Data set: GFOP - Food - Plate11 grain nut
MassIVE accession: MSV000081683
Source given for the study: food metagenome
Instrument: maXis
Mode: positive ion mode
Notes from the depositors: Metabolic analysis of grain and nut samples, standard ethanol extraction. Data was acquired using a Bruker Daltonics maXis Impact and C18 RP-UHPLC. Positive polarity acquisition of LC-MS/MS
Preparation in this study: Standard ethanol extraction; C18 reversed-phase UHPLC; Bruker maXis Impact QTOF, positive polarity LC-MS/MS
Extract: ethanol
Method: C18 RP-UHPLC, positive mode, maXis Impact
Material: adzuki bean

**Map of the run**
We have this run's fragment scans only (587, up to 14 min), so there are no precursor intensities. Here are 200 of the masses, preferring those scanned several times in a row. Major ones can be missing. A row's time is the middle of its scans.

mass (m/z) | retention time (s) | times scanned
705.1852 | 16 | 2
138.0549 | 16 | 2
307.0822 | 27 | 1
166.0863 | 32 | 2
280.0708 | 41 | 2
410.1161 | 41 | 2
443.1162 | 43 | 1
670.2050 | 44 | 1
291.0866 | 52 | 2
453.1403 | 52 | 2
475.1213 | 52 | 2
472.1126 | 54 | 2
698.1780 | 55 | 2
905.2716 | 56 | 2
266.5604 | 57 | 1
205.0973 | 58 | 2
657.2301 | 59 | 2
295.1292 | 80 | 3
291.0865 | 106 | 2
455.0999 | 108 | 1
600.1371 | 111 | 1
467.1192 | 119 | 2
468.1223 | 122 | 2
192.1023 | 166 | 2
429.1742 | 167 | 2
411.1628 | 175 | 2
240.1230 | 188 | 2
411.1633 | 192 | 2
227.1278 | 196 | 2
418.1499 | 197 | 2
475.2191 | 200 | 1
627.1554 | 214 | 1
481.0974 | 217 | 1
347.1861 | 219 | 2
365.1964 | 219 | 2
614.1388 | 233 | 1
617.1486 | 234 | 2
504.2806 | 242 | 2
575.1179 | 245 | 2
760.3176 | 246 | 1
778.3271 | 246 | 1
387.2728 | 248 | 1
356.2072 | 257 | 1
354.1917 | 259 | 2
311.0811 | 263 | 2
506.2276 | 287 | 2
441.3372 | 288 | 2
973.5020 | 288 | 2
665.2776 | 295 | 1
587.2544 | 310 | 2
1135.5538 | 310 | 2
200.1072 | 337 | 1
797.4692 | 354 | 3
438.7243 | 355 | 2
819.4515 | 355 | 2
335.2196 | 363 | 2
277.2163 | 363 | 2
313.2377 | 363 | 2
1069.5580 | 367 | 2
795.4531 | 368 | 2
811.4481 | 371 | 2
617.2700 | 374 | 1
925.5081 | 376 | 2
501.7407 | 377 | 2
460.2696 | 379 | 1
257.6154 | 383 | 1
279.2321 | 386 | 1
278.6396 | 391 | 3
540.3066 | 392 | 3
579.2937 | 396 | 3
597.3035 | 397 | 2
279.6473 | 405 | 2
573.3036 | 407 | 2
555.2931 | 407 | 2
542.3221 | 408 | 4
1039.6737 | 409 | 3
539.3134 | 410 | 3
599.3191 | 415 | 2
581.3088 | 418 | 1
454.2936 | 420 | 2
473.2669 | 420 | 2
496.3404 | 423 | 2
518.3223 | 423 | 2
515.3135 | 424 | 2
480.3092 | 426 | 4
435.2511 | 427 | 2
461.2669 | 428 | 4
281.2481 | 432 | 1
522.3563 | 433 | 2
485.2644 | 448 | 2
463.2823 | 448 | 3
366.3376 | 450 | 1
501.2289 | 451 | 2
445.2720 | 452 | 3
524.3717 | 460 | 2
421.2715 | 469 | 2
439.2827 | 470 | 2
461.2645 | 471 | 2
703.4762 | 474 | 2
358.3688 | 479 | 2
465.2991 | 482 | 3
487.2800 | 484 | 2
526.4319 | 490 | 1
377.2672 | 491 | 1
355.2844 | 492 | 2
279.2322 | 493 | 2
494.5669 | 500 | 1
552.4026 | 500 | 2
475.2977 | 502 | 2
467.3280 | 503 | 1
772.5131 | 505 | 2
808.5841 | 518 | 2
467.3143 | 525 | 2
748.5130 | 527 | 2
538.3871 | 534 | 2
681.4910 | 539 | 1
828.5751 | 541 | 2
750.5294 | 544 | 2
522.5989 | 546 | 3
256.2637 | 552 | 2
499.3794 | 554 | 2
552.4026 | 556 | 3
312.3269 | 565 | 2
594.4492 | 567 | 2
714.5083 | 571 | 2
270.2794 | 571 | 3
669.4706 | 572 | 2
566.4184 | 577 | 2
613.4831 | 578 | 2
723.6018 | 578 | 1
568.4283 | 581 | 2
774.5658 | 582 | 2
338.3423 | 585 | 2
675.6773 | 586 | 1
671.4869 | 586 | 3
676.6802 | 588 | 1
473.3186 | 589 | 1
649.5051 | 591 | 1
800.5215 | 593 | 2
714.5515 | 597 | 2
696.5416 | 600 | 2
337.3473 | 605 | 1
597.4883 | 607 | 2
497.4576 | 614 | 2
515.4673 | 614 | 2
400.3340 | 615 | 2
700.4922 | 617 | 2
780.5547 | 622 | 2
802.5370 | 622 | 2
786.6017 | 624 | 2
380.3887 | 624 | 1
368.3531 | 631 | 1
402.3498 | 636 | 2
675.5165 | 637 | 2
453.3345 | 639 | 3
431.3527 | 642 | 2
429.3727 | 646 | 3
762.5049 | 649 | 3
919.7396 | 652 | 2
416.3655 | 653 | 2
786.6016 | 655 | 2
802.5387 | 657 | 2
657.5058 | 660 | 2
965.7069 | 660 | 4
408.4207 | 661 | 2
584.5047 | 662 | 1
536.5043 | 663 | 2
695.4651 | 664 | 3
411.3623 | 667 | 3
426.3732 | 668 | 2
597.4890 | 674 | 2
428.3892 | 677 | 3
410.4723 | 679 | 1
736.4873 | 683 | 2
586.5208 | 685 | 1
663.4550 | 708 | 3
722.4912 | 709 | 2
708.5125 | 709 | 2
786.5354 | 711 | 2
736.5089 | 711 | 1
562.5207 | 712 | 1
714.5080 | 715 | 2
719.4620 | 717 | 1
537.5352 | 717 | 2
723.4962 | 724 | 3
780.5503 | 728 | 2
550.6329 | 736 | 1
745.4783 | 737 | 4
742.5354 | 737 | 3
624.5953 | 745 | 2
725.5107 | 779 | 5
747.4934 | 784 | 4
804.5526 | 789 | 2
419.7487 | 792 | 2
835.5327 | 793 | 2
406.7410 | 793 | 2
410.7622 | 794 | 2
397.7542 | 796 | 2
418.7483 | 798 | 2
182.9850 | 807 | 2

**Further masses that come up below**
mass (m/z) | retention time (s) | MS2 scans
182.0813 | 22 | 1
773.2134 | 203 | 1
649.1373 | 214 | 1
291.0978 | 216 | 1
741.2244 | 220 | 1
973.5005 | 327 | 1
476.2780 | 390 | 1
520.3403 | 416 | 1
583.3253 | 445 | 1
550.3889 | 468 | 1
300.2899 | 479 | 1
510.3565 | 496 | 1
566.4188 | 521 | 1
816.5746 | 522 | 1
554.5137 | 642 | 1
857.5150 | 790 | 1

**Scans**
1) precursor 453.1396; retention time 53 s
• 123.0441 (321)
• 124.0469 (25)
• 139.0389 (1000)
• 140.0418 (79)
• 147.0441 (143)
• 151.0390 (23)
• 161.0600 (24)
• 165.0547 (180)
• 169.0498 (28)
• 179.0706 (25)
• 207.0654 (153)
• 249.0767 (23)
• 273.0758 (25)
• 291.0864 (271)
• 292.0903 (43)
Tentatively Catechin 7-O-glucopyranoside, OCC1OC(Oc2cc(O)c3c(c2)OC(c2ccc(O)c(O)c2)C(O)C3)C(O)C(O)C1O or a related isomer (C21H24O11, [M+H]+). Class: Flavonoids.
Peak formulas, by exact mass: 291.0864 C15H15O6+ (loss of C6H10O5); 207.0654 C11H11O4+; 165.0547 C9H9O3+; 147.0441 C9H7O2+; 139.0389 C7H7O3+; 123.0441 C7H7O2+
Candidates for C21H24O11 [M+H]+, with the chance of each: Catechin 7-O-glucopyranoside, OCC1OC(Oc2cc(O)c3c(c2)OC(c2ccc(O)c(O)c2)C(O)C3)C(O)C(O)C1O, p=48%; Catechin-5-O-glucoside, OCC1OC(Oc2cc(O)cc3c2CC(O)C(c2ccc(O)c(O)c2)O3)C(O)C(O)C1O, p=17%; Catechin 4'-O-glucopyranoside, OCC1OC(Oc2ccc(C3Oc4cc(O)cc(O)c4CC3O)cc2O)C(O)C(O)C1O, p=7%; Catechin 3'-glucoside, OCC1OC(Oc2cc(C3Oc4cc(O)cc(O)c4CC3O)ccc2O)C(O)C(O)C1O, p=5%; none of these, p=23%

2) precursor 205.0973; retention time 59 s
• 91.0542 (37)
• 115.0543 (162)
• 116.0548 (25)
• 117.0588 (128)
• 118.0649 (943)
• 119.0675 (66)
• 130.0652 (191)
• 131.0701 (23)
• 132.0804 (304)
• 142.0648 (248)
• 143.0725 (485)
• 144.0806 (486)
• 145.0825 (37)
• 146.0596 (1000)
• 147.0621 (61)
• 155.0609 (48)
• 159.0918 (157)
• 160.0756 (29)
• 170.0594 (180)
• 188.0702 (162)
[M+H]+ of Tryptophan (C11H12N2O2); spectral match. NC(Cc1c[nH]c2ccccc12)C(=O)O. Compound class: Organoheterocyclic compounds / Indoles and derivatives.
Peak formulas, by exact mass: 188.0702 C11H10NO2+ (loss of NH3); 170.0594 C11H8NO+ (loss of H2O + NH3); 159.0918 C10H11N2+ tryptophan immonium; 146.0596 C9H8NO+ (loss of C2H5NO); 144.0806 C10H10N+ (loss of CH3NO2); 143.0725 C10H9N+•; 142.0648 C10H8N+ (loss of CH5NO2); 132.0804 C9H10N+ from *Cc1c[nH]c2ccccc12; 130.0652 C9H8N+ indolylmethyl (quinolinium); 118.0649 C8H8N+ from *c1c[nH]c2ccccc12; 115.0543 C9H7+ (loss of C2H6N2O2); 91.0542 C7H7+ (loss of C4H6N2O2)

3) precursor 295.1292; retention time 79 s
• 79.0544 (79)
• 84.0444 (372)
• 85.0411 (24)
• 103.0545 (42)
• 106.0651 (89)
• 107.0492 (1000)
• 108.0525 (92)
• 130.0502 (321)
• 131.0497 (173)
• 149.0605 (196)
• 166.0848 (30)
Tentatively NC(CCC(=O)NC(CC(=O)O)c1ccccc1)C(=O)O (C14H18N2O5, [M+H]+).
Peak formulas, by exact mass: 149.0605 C9H9O2+ (loss of C5H10N2O3); 131.0497 C9H7O+ (loss of C5H12N2O4); 130.0502 C5H8NO3+ (loss of C9H11NO2); 107.0492 C7H7O+ (loss of C7H12N2O4); 106.0651 C7H8N+ (loss of C7H11NO5); 103.0545 C8H7+ (loss of C6H12N2O5); 84.0444 C4H6NO+; 79.0544 C6H7+
Candidates for C14H18N2O5 [M+H]+, with the chance of each: NC(CCC(=O)NC(CC(=O)O)c1ccccc1)C(=O)O, p=63%; Glutamylphenylalanine, NC(CCC(=O)NC(Cc1ccccc1)C(=O)O)C(=O)O, p=8%; none of these, p=29%

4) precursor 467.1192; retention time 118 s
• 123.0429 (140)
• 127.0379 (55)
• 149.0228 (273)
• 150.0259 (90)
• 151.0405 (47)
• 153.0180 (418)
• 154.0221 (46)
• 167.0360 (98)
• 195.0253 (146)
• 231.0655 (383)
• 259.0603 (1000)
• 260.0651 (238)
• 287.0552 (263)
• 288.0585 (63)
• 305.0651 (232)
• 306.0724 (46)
Taxifolin 7-glucoside, O=C1c2c(O)cc(OC3OC(CO)C(O)C(O)C3O)cc2OC(c2ccc(O)c(O)c2)C1O or a close isomer (C21H22O12, [M+H]+). Class: Flavonoids.
Peak formulas, by exact mass: 305.0651 C15H13O7+ (loss of C6H10O5); 287.0552 C15H11O6+ (loss of C6H12O6); 259.0603 C14H11O5+; 231.0655 C13H11O4+; 153.0180 C7H5O4+; 149.0228 C8H5O3+; 127.0379 C6H7O3+
Candidates for C21H22O12 [M+H]+, with the chance of each: Taxifolin 7-glucoside, O=C1c2c(O)cc(OC3OC(CO)C(O)C(O)C3O)cc2OC(c2ccc(O)c(O)c2)C1O, p=9%; Taxifolin-3-glucoside, O=C1c2c(O)cc(O)cc2OC(c2ccc(O)c(O)c2)C1OC1OC(CO)C(O)C(O)C1O, p=5%; O=C1c2c(O)cc(O)cc2OC(c2ccc(O)c(OC3OC(CO)C(O)C(O)C3O)c2)C1O, p=4%; none of these, p=82%

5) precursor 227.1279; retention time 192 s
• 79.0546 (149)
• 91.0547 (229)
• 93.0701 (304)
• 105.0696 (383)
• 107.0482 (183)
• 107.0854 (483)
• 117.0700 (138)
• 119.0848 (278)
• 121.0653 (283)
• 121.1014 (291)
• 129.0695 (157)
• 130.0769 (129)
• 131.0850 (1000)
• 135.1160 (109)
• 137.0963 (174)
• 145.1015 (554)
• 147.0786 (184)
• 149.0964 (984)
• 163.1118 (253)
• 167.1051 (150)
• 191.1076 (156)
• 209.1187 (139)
Neutral formula C12H18O4 ([M+H]+); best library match 12-hydroxyjasmonic acid, SMILES OC(=O)CC1CCC(=O)C1CC=CCCO. Class: Fatty Acyls.
Peak formulas, by exact mass: 163.1118 C11H15O+ (loss of CH2O2 + H2O); 149.0964 C10H13O+ (loss of C2H6O3); 145.1015 C11H13+; 137.0963 C9H13O+ (loss of C3H6O3); 135.1160 C10H15+ (loss of C2H4O4); 131.0850 C10H11+; 130.0769 C10H10+•; 129.0695 C10H9+; 121.1014 C9H13+ (loss of C3H6O4); 121.0653 C8H9O+ (loss of C4H10O3); 119.0848 C9H11+ (loss of C3H8O4); 117.0700 C9H9+; 107.0854 C8H11+ (loss of C4H8O4); 107.0482 C7H7O+ (loss of C5H12O3); 105.0696 C8H9+ (loss of C4H10O4); 93.0701 C7H9+ (loss of C5H10O4); 91.0547 C7H7+ (loss of C5H12O4); 79.0546 C6H7+ (loss of C6H12O4)

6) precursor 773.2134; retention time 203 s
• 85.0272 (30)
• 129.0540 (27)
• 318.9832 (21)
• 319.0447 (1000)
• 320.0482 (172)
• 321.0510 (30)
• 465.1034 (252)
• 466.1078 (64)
Tentatively Myricetin 3-(2G-rhamnosylrutinoside), CC1OC(OCC2OC(Oc3c(-c4cc(O)c(O)c(O)c4)oc4cc(O)cc(O)c4c3=O)C(OC3OC(C)C(O)C(O)C3O)C(O)C2O)C(O)C(O)C1O or a related isomer (C33H40O21, [M+H]+). Class: Flavonoids.
Peak formulas, by exact mass: 465.1034 C21H21O12+; 319.0447 C15H11O8+

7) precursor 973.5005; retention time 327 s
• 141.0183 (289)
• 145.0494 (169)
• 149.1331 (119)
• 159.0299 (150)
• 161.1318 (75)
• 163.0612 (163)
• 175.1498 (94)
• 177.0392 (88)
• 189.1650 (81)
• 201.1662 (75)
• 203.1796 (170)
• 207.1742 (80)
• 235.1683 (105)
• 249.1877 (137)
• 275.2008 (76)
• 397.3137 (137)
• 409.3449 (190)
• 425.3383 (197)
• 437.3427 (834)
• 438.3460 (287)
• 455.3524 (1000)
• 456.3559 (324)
Tentatively CC1(C)CCC2(C(=O)OC3OC(CO)C(O)C(O)C3O)CCC3(C)C(=CCC4C5(C)CCC(OC6OC(C(=O)O)C(O)C(O)C6OC6OC(CO)C(O)C(O)C6O)C(C)(CO)C5CCC43C)C2C1 or a related isomer (C48H76O20, [M+H]+).

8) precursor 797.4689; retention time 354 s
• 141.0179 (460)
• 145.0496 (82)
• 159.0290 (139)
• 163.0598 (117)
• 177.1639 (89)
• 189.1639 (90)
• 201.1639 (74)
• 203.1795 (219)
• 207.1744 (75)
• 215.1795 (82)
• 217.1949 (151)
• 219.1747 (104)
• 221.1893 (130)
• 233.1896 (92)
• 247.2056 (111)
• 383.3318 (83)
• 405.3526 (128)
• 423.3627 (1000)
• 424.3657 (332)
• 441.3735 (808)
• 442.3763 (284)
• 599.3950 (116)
Tentatively Soyasaponin III, CC1(C)CC(O)C2(C)CCC3(C)C(=CCC4C5(C)CCC(OC6OC(C(=O)O)C(O)C(O)C6OC6OC(CO)C(O)C(O)C6O)C(C)(CO)C5CCC43C)C2C1 or a related isomer (C42H68O14, [M+H]+). Class: Prenol lipids.
Peak formulas, by exact mass: 599.3950 C36H55O7+ (loss of C6H14O7); 441.3735 C30H49O2+; 423.3627 C30H47O+; 405.3526 C30H45+; 383.3318 C27H43O+; 247.2056 C17H27O+; 233.1896 C16H25O+; 221.1893 C15H25O+; 219.1747 C15H23O+; 217.1949 C16H25+; 215.1795 C16H23+; 207.1744 C14H23O+; 203.1795 C15H23+; 201.1639 C15H21+; 189.1639 C14H21+; 177.1639 C13H21+; 163.0598 C6H11O5+; 159.0290 C6H7O5+; 145.0496 C6H9O4+; 141.0179 C6H5O4+

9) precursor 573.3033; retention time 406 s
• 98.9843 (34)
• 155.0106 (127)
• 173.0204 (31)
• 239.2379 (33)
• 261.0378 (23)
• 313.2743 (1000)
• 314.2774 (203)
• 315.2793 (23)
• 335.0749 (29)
Probably LPI 16:0, C25H49O12P, as [M+H]+.
Peak formulas, by exact mass: 313.2743 C19H37O3+; 155.0106 C3H8O5P+

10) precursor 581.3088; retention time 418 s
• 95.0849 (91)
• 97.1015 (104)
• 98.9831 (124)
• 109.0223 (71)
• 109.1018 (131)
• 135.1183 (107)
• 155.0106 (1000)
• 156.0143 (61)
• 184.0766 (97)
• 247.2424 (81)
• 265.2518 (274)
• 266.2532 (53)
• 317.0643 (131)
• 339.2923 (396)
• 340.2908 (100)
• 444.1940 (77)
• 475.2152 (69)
A weak lead: LPI 18:1, C27H51O12P, [M+H-H2O]+.
Peak formulas, by exact mass: 265.2518 C18H33O+; 247.2424 C18H31+; 155.0106 C3H8O5P+; 109.1018 C8H13+; 97.1015 C7H13+; 95.0849 C7H11+

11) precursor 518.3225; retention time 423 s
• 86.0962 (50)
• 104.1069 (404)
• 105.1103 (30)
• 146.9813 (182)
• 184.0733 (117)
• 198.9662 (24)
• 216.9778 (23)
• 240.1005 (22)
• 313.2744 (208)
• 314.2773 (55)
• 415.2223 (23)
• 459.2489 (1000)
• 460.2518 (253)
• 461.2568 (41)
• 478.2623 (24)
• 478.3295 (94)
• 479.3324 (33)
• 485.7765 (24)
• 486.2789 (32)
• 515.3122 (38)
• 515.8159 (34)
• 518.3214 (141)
Tentative: LPC 16:0 (C24H50NO7P, [M+Na]+). Branching and the place of the chain on the backbone are not determined. Belongs to lysophosphatidylcholine.
Peak formulas, by exact mass: 459.2489 C21H41NaO7P+ (loss of C3H9N); 415.2223 C19H37NaO6P+ (loss of C5H13NO); 313.2744 C19H37O3+; 146.9813 C2H5NaO4P+; 104.1069 C5H14NO+; 86.0962 C5H12N+

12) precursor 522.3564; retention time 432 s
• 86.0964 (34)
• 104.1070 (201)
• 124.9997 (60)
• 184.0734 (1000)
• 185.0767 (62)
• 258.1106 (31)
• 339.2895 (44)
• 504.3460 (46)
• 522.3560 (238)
Lipid: LPC 18:1 (C26H52NO7P, [M+H]+). Double-bond position and branching are not determined.
Peak formulas, by exact mass: 522.3560 precursor; 504.3460 C26H51NO6P+ (loss of H2O); 339.2895 C21H39O3+ (loss of C5H14NO4P); 184.0734 C5H15NO4P+; 124.9997 C2H6O4P+; 104.1070 C5H14NO+

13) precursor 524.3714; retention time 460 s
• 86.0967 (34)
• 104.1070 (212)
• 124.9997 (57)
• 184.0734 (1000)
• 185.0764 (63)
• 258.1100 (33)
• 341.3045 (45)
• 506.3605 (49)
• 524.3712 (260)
lysophosphatidylcholine; LPC 18:0; C26H54NO7P; [M+H]+.
Peak formulas, by exact mass: 524.3712 precursor; 506.3605 C26H53NO6P+ (loss of H2O); 341.3045 C21H41O3+ (loss of C5H14NO4P); 184.0734 C5H15NO4P+; 124.9997 C2H6O4P+; 104.1070 C5H14NO+

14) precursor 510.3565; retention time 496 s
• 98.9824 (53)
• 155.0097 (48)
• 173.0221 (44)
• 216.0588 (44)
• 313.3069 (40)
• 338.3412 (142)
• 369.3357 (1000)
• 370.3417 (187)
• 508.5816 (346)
Level 3: LPE 20:0 | C25H52NO7P | [M+H]+.
Peak formulas, by exact mass: 369.3357 C23H45O3+ (loss of C2H8NO4P); 338.3412 C22H44NO+ (loss of C3H9O6P); 155.0097 C3H8O5P+

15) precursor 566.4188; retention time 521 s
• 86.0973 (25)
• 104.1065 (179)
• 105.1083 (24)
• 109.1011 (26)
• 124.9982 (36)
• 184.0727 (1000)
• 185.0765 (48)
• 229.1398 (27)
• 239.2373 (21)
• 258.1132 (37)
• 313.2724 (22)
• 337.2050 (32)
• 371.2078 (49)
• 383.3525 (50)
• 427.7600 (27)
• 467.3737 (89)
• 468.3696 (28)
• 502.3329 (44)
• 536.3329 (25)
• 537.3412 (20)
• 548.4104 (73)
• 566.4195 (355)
Level 3: LPC 21:0 | C29H60NO7P | [M+H]+. The spectrum gives chain length, not branching or attachment site.
Peak formulas, by exact mass: 566.4195 precursor; 383.3525 C24H47O3+ (loss of C5H14NO4P); 184.0727 C5H15NO4P+; 104.1065 C5H14NO+

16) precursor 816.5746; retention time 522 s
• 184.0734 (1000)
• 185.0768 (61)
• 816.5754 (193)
Probably PC 36:3;O2, C44H82NO10P, as [M+H]+.
Peak formulas, by exact mass: 816.5754 precursor; 184.0734 C5H15NO4P+

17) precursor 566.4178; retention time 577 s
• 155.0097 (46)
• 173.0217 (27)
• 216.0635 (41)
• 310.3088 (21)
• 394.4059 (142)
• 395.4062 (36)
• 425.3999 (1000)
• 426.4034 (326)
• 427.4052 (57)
[M+H]+ of LPE 24:0, C29H60NO7P (rule-based lipid annotation).
Peak formulas, by exact mass: 425.3999 C27H53O3+ (loss of C2H8NO4P); 216.0635 C5H15NO6P+; 155.0097 C3H8O5P+

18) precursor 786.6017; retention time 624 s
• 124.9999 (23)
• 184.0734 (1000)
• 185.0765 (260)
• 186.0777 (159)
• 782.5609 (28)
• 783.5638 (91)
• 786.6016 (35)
[M+H]+ of PC 36:2, C44H84NO8P (rule-based lipid annotation). Sum composition; the individual chains are not resolved.
Peak formulas, by exact mass: 786.6016 precursor; 184.0734 C5H15NO4P+

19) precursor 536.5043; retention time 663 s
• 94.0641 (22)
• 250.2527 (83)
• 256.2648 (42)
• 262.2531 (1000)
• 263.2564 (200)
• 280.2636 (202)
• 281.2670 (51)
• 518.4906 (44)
A weak lead: Cer 34:2;O2, C34H65NO3, [M+H]+.
Peak formulas, by exact mass: 280.2636 C18H34NO+; 262.2531 C18H32N+; 250.2527 C17H32N+

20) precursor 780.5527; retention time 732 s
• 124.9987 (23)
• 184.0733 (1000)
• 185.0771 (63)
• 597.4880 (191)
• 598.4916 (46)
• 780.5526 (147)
Fragments are those of a phosphatidylcholine. Mass fits PC 36:5, C44H78NO8P, as [M+H]+.
Peak formulas, by exact mass: 780.5526 precursor; 597.4880 C39H65O4+ (loss of C5H14NO4P); 184.0733 C5H15NO4P+

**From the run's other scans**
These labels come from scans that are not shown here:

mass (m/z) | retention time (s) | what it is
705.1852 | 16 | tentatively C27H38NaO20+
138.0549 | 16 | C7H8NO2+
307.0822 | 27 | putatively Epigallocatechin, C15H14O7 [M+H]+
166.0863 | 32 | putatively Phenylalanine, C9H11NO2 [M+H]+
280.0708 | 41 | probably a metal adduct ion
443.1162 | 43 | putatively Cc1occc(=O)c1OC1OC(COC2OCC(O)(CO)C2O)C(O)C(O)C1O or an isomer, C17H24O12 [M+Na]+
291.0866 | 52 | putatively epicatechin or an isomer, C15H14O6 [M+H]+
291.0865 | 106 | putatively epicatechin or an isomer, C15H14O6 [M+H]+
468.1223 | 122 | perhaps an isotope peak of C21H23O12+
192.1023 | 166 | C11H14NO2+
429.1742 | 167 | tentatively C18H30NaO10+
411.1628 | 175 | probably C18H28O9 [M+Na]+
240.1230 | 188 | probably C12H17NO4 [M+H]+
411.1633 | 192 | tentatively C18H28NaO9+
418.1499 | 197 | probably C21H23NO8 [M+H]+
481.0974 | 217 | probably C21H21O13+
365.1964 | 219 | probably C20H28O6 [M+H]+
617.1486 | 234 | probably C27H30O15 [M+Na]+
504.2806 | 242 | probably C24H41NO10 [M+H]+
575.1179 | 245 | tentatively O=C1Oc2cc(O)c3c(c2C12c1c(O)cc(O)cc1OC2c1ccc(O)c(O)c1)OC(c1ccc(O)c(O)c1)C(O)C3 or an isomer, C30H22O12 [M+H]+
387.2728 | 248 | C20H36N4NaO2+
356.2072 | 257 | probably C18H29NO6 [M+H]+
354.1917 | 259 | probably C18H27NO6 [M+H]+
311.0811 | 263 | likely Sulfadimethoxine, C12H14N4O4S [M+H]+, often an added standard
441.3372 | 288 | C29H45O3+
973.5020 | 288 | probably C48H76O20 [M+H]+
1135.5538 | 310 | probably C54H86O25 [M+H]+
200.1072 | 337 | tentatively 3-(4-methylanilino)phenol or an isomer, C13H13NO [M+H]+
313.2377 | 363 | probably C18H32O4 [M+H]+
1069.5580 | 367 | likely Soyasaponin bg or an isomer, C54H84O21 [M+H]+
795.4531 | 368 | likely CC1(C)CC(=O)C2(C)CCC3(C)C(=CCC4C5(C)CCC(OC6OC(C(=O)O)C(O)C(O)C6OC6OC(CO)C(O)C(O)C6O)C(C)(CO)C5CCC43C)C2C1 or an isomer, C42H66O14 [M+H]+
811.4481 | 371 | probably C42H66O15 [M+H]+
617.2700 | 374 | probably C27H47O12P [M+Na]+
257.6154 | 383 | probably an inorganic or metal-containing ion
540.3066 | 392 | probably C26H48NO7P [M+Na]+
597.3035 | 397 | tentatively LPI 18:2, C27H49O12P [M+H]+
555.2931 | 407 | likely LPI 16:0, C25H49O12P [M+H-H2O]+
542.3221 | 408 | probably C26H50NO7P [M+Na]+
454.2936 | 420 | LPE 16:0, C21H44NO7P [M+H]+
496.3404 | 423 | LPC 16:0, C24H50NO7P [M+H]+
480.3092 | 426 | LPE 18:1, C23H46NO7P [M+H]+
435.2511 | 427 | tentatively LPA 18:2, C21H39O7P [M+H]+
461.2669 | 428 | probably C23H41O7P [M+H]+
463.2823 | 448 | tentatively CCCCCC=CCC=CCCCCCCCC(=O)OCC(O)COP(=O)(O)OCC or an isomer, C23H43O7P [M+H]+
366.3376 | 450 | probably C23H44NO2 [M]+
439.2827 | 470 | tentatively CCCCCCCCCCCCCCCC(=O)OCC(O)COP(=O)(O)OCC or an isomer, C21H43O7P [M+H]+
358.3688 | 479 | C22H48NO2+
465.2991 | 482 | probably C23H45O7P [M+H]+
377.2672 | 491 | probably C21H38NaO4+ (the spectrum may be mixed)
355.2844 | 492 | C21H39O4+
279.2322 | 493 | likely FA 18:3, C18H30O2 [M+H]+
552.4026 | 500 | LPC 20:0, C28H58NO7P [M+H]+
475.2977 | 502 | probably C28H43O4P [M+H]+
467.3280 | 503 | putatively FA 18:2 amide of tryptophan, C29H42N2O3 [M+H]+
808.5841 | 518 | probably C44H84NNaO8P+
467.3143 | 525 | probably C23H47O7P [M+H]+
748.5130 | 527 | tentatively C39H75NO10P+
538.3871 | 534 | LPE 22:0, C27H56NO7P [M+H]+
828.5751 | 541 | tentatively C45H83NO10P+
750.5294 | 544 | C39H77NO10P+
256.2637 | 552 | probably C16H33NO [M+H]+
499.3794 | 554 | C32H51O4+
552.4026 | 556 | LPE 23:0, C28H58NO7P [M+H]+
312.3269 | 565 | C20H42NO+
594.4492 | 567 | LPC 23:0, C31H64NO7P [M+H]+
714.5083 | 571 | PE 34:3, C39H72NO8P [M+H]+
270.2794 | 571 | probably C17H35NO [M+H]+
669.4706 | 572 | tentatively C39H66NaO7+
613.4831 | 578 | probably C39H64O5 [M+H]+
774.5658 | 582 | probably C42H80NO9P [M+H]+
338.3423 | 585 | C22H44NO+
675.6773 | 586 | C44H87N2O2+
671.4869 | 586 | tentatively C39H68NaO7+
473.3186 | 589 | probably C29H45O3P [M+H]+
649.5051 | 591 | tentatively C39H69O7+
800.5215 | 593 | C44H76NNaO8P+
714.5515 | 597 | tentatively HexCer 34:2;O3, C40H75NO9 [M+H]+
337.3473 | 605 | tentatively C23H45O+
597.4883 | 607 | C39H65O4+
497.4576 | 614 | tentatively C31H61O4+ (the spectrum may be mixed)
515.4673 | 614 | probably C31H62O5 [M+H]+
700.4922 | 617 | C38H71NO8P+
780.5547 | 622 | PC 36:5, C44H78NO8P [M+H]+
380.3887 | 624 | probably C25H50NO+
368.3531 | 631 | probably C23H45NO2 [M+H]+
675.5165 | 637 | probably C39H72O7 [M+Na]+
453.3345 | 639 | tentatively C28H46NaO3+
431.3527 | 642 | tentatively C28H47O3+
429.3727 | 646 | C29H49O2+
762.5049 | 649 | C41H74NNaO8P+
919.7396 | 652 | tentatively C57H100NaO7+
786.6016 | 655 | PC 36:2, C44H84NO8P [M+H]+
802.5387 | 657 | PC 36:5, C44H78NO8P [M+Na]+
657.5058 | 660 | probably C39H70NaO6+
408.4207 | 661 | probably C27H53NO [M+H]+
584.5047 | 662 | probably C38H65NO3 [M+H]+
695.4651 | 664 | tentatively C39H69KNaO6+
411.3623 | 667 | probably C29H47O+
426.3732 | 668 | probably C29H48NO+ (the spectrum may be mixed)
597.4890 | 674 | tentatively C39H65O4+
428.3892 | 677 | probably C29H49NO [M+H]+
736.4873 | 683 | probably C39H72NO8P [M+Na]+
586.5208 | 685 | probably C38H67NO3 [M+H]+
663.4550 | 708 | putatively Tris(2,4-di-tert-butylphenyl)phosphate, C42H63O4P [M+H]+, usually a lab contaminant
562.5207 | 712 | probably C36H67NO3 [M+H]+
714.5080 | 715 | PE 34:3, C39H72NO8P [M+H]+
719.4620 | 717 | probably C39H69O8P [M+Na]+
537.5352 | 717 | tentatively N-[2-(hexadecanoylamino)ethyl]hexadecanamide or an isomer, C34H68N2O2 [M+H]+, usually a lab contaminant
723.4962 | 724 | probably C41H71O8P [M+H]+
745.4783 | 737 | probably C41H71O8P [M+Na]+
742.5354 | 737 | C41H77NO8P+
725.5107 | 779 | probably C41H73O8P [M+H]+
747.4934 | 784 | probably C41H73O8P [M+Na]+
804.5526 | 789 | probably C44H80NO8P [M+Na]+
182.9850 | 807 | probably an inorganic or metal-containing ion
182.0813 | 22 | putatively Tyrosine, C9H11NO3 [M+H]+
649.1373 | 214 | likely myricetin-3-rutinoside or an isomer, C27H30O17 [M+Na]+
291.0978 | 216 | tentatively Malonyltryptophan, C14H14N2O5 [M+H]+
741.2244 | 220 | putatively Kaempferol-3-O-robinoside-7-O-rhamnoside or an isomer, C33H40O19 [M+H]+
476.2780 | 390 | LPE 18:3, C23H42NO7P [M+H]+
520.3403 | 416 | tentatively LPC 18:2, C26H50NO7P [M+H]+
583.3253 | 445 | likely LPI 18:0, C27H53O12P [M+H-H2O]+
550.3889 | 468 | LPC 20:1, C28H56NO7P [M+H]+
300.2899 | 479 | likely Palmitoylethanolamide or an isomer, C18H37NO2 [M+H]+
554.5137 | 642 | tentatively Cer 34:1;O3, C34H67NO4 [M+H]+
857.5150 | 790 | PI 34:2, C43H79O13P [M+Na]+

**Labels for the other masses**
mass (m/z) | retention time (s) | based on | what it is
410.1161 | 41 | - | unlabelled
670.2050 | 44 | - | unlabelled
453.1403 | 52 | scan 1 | tentatively Catechin 7-O-glucopyranoside or an isomer, C21H24O11 [M+H]+
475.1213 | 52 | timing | probably [M+Na]+ of the molecule that gives 453.1403 (tentatively Catechin 7-O-glucopyranoside or an isomer)
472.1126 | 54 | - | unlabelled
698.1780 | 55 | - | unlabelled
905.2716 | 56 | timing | probably [2M+H]+ of the molecule that gives 453.1403 (tentatively Catechin 7-O-glucopyranoside or an isomer)
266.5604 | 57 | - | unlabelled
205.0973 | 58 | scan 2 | putatively Tryptophan, C11H12N2O2 [M+H]+
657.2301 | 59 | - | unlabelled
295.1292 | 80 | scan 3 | tentatively NC(CCC(=O)NC(CC(=O)O)c1ccccc1)C(=O)O, C14H18N2O5 [M+H]+
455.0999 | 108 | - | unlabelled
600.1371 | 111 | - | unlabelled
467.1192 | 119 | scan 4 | Taxifolin 7-glucoside or an isomer, C21H22O12 [M+H]+
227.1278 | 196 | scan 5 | putatively 12-hydroxyjasmonic acid, C12H18O4 [M+H]+
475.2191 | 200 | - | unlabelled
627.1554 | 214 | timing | probably [M+H]+ of the molecule that gives 649.1373 (likely myricetin-3-rutinoside or an isomer)
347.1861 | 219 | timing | probably [M+H-H2O]+ of the molecule that gives 365.1964 (C20H28O6)
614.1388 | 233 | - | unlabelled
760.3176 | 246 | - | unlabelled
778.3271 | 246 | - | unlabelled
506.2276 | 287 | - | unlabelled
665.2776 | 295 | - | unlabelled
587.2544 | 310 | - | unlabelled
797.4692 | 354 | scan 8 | tentatively Soyasaponin III or an isomer, C42H68O14 [M+H]+
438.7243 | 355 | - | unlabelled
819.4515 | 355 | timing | probably [M+Na]+ of the molecule that gives 797.4692 (tentatively Soyasaponin III or an isomer)
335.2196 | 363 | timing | probably [M+Na]+ of the molecule that gives 313.2377 (C18H32O4)
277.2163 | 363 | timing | probably [M+H-2H2O]+ of the molecule that gives 313.2377 (C18H32O4)
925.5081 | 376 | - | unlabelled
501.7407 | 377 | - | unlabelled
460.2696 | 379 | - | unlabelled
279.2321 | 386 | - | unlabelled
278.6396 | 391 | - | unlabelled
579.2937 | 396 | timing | probably [M+H-H2O]+ of the molecule that gives 597.3035 (tentatively LPI 18:2)
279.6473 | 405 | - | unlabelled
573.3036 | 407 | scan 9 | likely LPI 16:0, C25H49O12P [M+H]+
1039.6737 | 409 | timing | probably [2M+H]+ of the molecule that gives 542.3221 (C26H50NO7P)
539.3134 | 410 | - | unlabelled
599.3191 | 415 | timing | probably [M+H]+ of the molecule that gives 581.3088 (tentatively LPI 18:1)
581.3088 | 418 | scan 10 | tentatively LPI 18:1, C27H51O12P [M+H-H2O]+
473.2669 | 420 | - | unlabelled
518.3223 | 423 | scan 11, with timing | probably [M+Na]+ of the molecule that gives 496.3404 (LPC 16:0)
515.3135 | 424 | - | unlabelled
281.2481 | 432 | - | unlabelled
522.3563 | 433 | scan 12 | LPC 18:1, C26H52NO7P [M+H]+
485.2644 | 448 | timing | probably [M+Na]+ of the molecule that gives 463.2823 (tentatively CCCCCC=CCC=CCCCCCCCC(=O)OCC(O)COP(=O)(O)OCC or an isomer)
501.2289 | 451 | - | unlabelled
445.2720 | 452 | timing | probably [M+H-H2O]+ of the molecule that gives 463.2823 (tentatively CCCCCC=CCC=CCCCCCCCC(=O)OCC(O)COP(=O)(O)OCC or an isomer)
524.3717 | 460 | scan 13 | LPC 18:0, C26H54NO7P [M+H]+
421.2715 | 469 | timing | probably [M+H-H2O]+ of the molecule that gives 439.2827 (tentatively CCCCCCCCCCCCCCCC(=O)OCC(O)COP(=O)(O)OCC or an isomer)
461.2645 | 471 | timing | probably [M+Na]+ of the molecule that gives 439.2827 (tentatively CCCCCCCCCCCCCCCC(=O)OCC(O)COP(=O)(O)OCC or an isomer)
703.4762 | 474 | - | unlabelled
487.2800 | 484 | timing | probably [M+Na]+ of the molecule that gives 465.2991 (C23H45O7P)
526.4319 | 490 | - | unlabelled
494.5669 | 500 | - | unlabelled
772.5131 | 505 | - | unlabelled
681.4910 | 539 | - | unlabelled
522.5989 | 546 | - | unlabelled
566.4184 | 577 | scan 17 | LPE 24:0, C29H60NO7P [M+H]+
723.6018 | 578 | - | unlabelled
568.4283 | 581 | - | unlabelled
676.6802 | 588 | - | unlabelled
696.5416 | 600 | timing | probably [M+H-H2O]+ of the molecule that gives 714.5515 (tentatively HexCer 34:2;O3)
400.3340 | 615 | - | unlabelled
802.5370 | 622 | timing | probably [M+Na]+ of the molecule that gives 780.5547 (PC 36:5)
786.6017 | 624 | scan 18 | PC 36:2, C44H84NO8P [M+H]+
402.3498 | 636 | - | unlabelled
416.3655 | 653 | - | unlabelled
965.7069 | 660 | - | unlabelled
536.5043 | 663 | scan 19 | tentatively Cer 34:2;O2, C34H65NO3 [M+H]+
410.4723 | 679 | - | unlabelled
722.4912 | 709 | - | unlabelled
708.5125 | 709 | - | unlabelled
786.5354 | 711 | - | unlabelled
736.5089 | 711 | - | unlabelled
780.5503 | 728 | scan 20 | PC 36:5, C44H78NO8P [M+H]+
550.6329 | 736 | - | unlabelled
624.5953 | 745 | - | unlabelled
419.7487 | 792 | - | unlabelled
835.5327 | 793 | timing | probably [M+H]+ of the molecule that gives 857.5150 (PI 34:2)
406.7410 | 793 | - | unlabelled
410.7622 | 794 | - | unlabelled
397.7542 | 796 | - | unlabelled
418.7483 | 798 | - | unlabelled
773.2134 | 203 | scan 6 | tentatively Myricetin 3-(2G-rhamnosylrutinoside) or an isomer, C33H40O21 [M+H]+
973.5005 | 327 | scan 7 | tentatively CC1(C)CCC2(C(=O)OC3OC(CO)C(O)C(O)C3O)CCC3(C)C(=CCC4C5(C)CCC(OC6OC(C(=O)O)C(O)C(O)C6OC6OC(CO)C(O)C(O)C6O)C(C)(CO)C5CCC43C)C2C1 or an isomer, C48H76O20 [M+H]+
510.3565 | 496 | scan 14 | LPE 20:0, C25H52NO7P [M+H]+
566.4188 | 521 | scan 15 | LPC 21:0, C29H60NO7P [M+H]+
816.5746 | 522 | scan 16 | likely PC 36:3;O2, C44H82NO10P [M+H]+

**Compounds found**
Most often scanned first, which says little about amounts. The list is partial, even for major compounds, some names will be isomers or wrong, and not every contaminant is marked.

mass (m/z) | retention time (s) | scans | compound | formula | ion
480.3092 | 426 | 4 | LPE 18:1 | C23H46NO7P | [M+H]+
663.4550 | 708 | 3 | putatively Tris(2,4-di-tert-butylphenyl)phosphate, usually a lab contaminant | C42H63O4P | [M+H]+
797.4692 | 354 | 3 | tentatively Soyasaponin III or an isomer | C42H68O14 | [M+H]+
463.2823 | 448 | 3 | tentatively CCCCCC=CCC=CCCCCCCCC(=O)OCC(O)COP(=O)(O)OCC or an isomer | C23H43O7P | [M+H]+
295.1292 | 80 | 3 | tentatively NC(CCC(=O)NC(CC(=O)O)c1ccccc1)C(=O)O | C14H18N2O5 | [M+H]+
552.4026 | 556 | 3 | LPE 23:0 | C28H58NO7P | [M+H]+
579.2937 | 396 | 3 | tentatively LPI 18:2 | C27H49O12P | probably [M+H-H2O]+
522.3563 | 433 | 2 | LPC 18:1 | C26H52NO7P | [M+H]+
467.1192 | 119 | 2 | Taxifolin 7-glucoside or an isomer | C21H22O12 | [M+H]+
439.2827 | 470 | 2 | tentatively CCCCCCCCCCCCCCCC(=O)OCC(O)COP(=O)(O)OCC or an isomer | C21H43O7P | [M+H]+
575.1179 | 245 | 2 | tentatively O=C1Oc2cc(O)c3c(c2C12c1c(O)cc(O)cc1OC2c1ccc(O)c(O)c1)OC(c1ccc(O)c(O)c1)C(O)C3 or an isomer | C30H22O12 | [M+H]+
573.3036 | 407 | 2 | likely LPI 16:0 | C25H49O12P | [M+H]+
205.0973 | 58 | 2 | putatively Tryptophan | C11H12N2O2 | [M+H]+
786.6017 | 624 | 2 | PC 36:2 | C44H84NO8P | [M+H]+
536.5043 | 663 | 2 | tentatively Cer 34:2;O2 | C34H65NO3 | [M+H]+
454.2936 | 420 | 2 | LPE 16:0 | C21H44NO7P | [M+H]+
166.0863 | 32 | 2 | putatively Phenylalanine | C9H11NO2 | [M+H]+
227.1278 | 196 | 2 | putatively 12-hydroxyjasmonic acid | C12H18O4 | [M+H]+
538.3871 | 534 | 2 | LPE 22:0 | C27H56NO7P | [M+H]+
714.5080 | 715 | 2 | PE 34:3 | C39H72NO8P | [M+H]+
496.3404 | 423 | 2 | LPC 16:0 | C24H50NO7P | [M+H]+
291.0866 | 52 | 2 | putatively epicatechin or an isomer | C15H14O6 | [M+H]+
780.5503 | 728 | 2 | PC 36:5 | C44H78NO8P | [M+H]+
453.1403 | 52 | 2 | tentatively Catechin 7-O-glucopyranoside or an isomer | C21H24O11 | [M+H]+
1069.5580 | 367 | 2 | likely Soyasaponin bg or an isomer | C54H84O21 | [M+H]+
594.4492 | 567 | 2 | LPC 23:0 | C31H64NO7P | [M+H]+
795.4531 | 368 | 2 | likely CC1(C)CC(=O)C2(C)CCC3(C)C(=CCC4C5(C)CCC(OC6OC(C(=O)O)C(O)C(O)C6OC6OC(CO)C(O)C(O)C6O)C(C)(CO)C5CCC43C)C2C1 or an isomer | C42H66O14 | [M+H]+
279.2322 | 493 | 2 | likely FA 18:3 | C18H30O2 | [M+H]+
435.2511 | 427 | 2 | tentatively LPA 18:2 | C21H39O7P | [M+H]+
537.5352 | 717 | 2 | tentatively N-[2-(hexadecanoylamino)ethyl]hexadecanamide or an isomer, usually a lab contaminant | C34H68N2O2 | [M+H]+
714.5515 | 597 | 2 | tentatively HexCer 34:2;O3 | C40H75NO9 | [M+H]+
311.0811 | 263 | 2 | likely Sulfadimethoxine, often an added standard | C12H14N4O4S | [M+H]+
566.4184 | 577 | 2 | LPE 24:0 | C29H60NO7P | [M+H]+
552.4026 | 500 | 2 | LPC 20:0 | C28H58NO7P | [M+H]+
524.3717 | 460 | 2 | LPC 18:0 | C26H54NO7P | [M+H]+
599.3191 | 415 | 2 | tentatively LPI 18:1 | C27H51O12P | probably [M+H]+
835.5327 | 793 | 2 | PI 34:2 | C43H79O13P | probably [M+H]+
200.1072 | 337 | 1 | tentatively 3-(4-methylanilino)phenol or an isomer | C13H13NO | [M+H]+
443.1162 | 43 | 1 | putatively Cc1occc(=O)c1OC1OC(COC2OCC(O)(CO)C2O)C(O)C(O)C1O or an isomer | C17H24O12 | [M+Na]+
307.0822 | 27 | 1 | putatively Epigallocatechin | C15H14O7 | [M+H]+
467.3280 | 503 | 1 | putatively FA 18:2 amide of tryptophan | C29H42N2O3 | [M+H]+
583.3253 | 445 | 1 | likely LPI 18:0 | C27H53O12P | [M+H-H2O]+
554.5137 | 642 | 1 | tentatively Cer 34:1;O3 | C34H67NO4 | [M+H]+
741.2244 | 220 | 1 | putatively Kaempferol-3-O-robinoside-7-O-rhamnoside or an isomer | C33H40O19 | [M+H]+
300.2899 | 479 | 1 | likely Palmitoylethanolamide or an isomer | C18H37NO2 | [M+H]+
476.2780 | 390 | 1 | LPE 18:3 | C23H42NO7P | [M+H]+
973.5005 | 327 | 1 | tentatively CC1(C)CCC2(C(=O)OC3OC(CO)C(O)C(O)C3O)CCC3(C)C(=CCC4C5(C)CCC(OC6OC(C(=O)O)C(O)C(O)C6OC6OC(CO)C(O)C(O)C6O)C(C)(CO)C5CCC43C)C2C1 or an isomer | C48H76O20 | [M+H]+
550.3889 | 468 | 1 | LPC 20:1 | C28H56NO7P | [M+H]+
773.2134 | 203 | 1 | tentatively Myricetin 3-(2G-rhamnosylrutinoside) or an isomer | C33H40O21 | [M+H]+
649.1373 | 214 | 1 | likely myricetin-3-rutinoside or an isomer | C27H30O17 | [M+Na]+
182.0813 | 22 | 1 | putatively Tyrosine | C9H11NO3 | [M+H]+
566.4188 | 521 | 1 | LPC 21:0 | C29H60NO7P | [M+H]+
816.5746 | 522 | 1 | likely PC 36:3;O2 | C44H82NO10P | [M+H]+
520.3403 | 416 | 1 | tentatively LPC 18:2 | C26H50NO7P | [M+H]+
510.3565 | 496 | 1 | LPE 20:0 | C25H52NO7P | [M+H]+
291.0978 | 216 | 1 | tentatively Malonyltryptophan | C14H14N2O5 | [M+H]+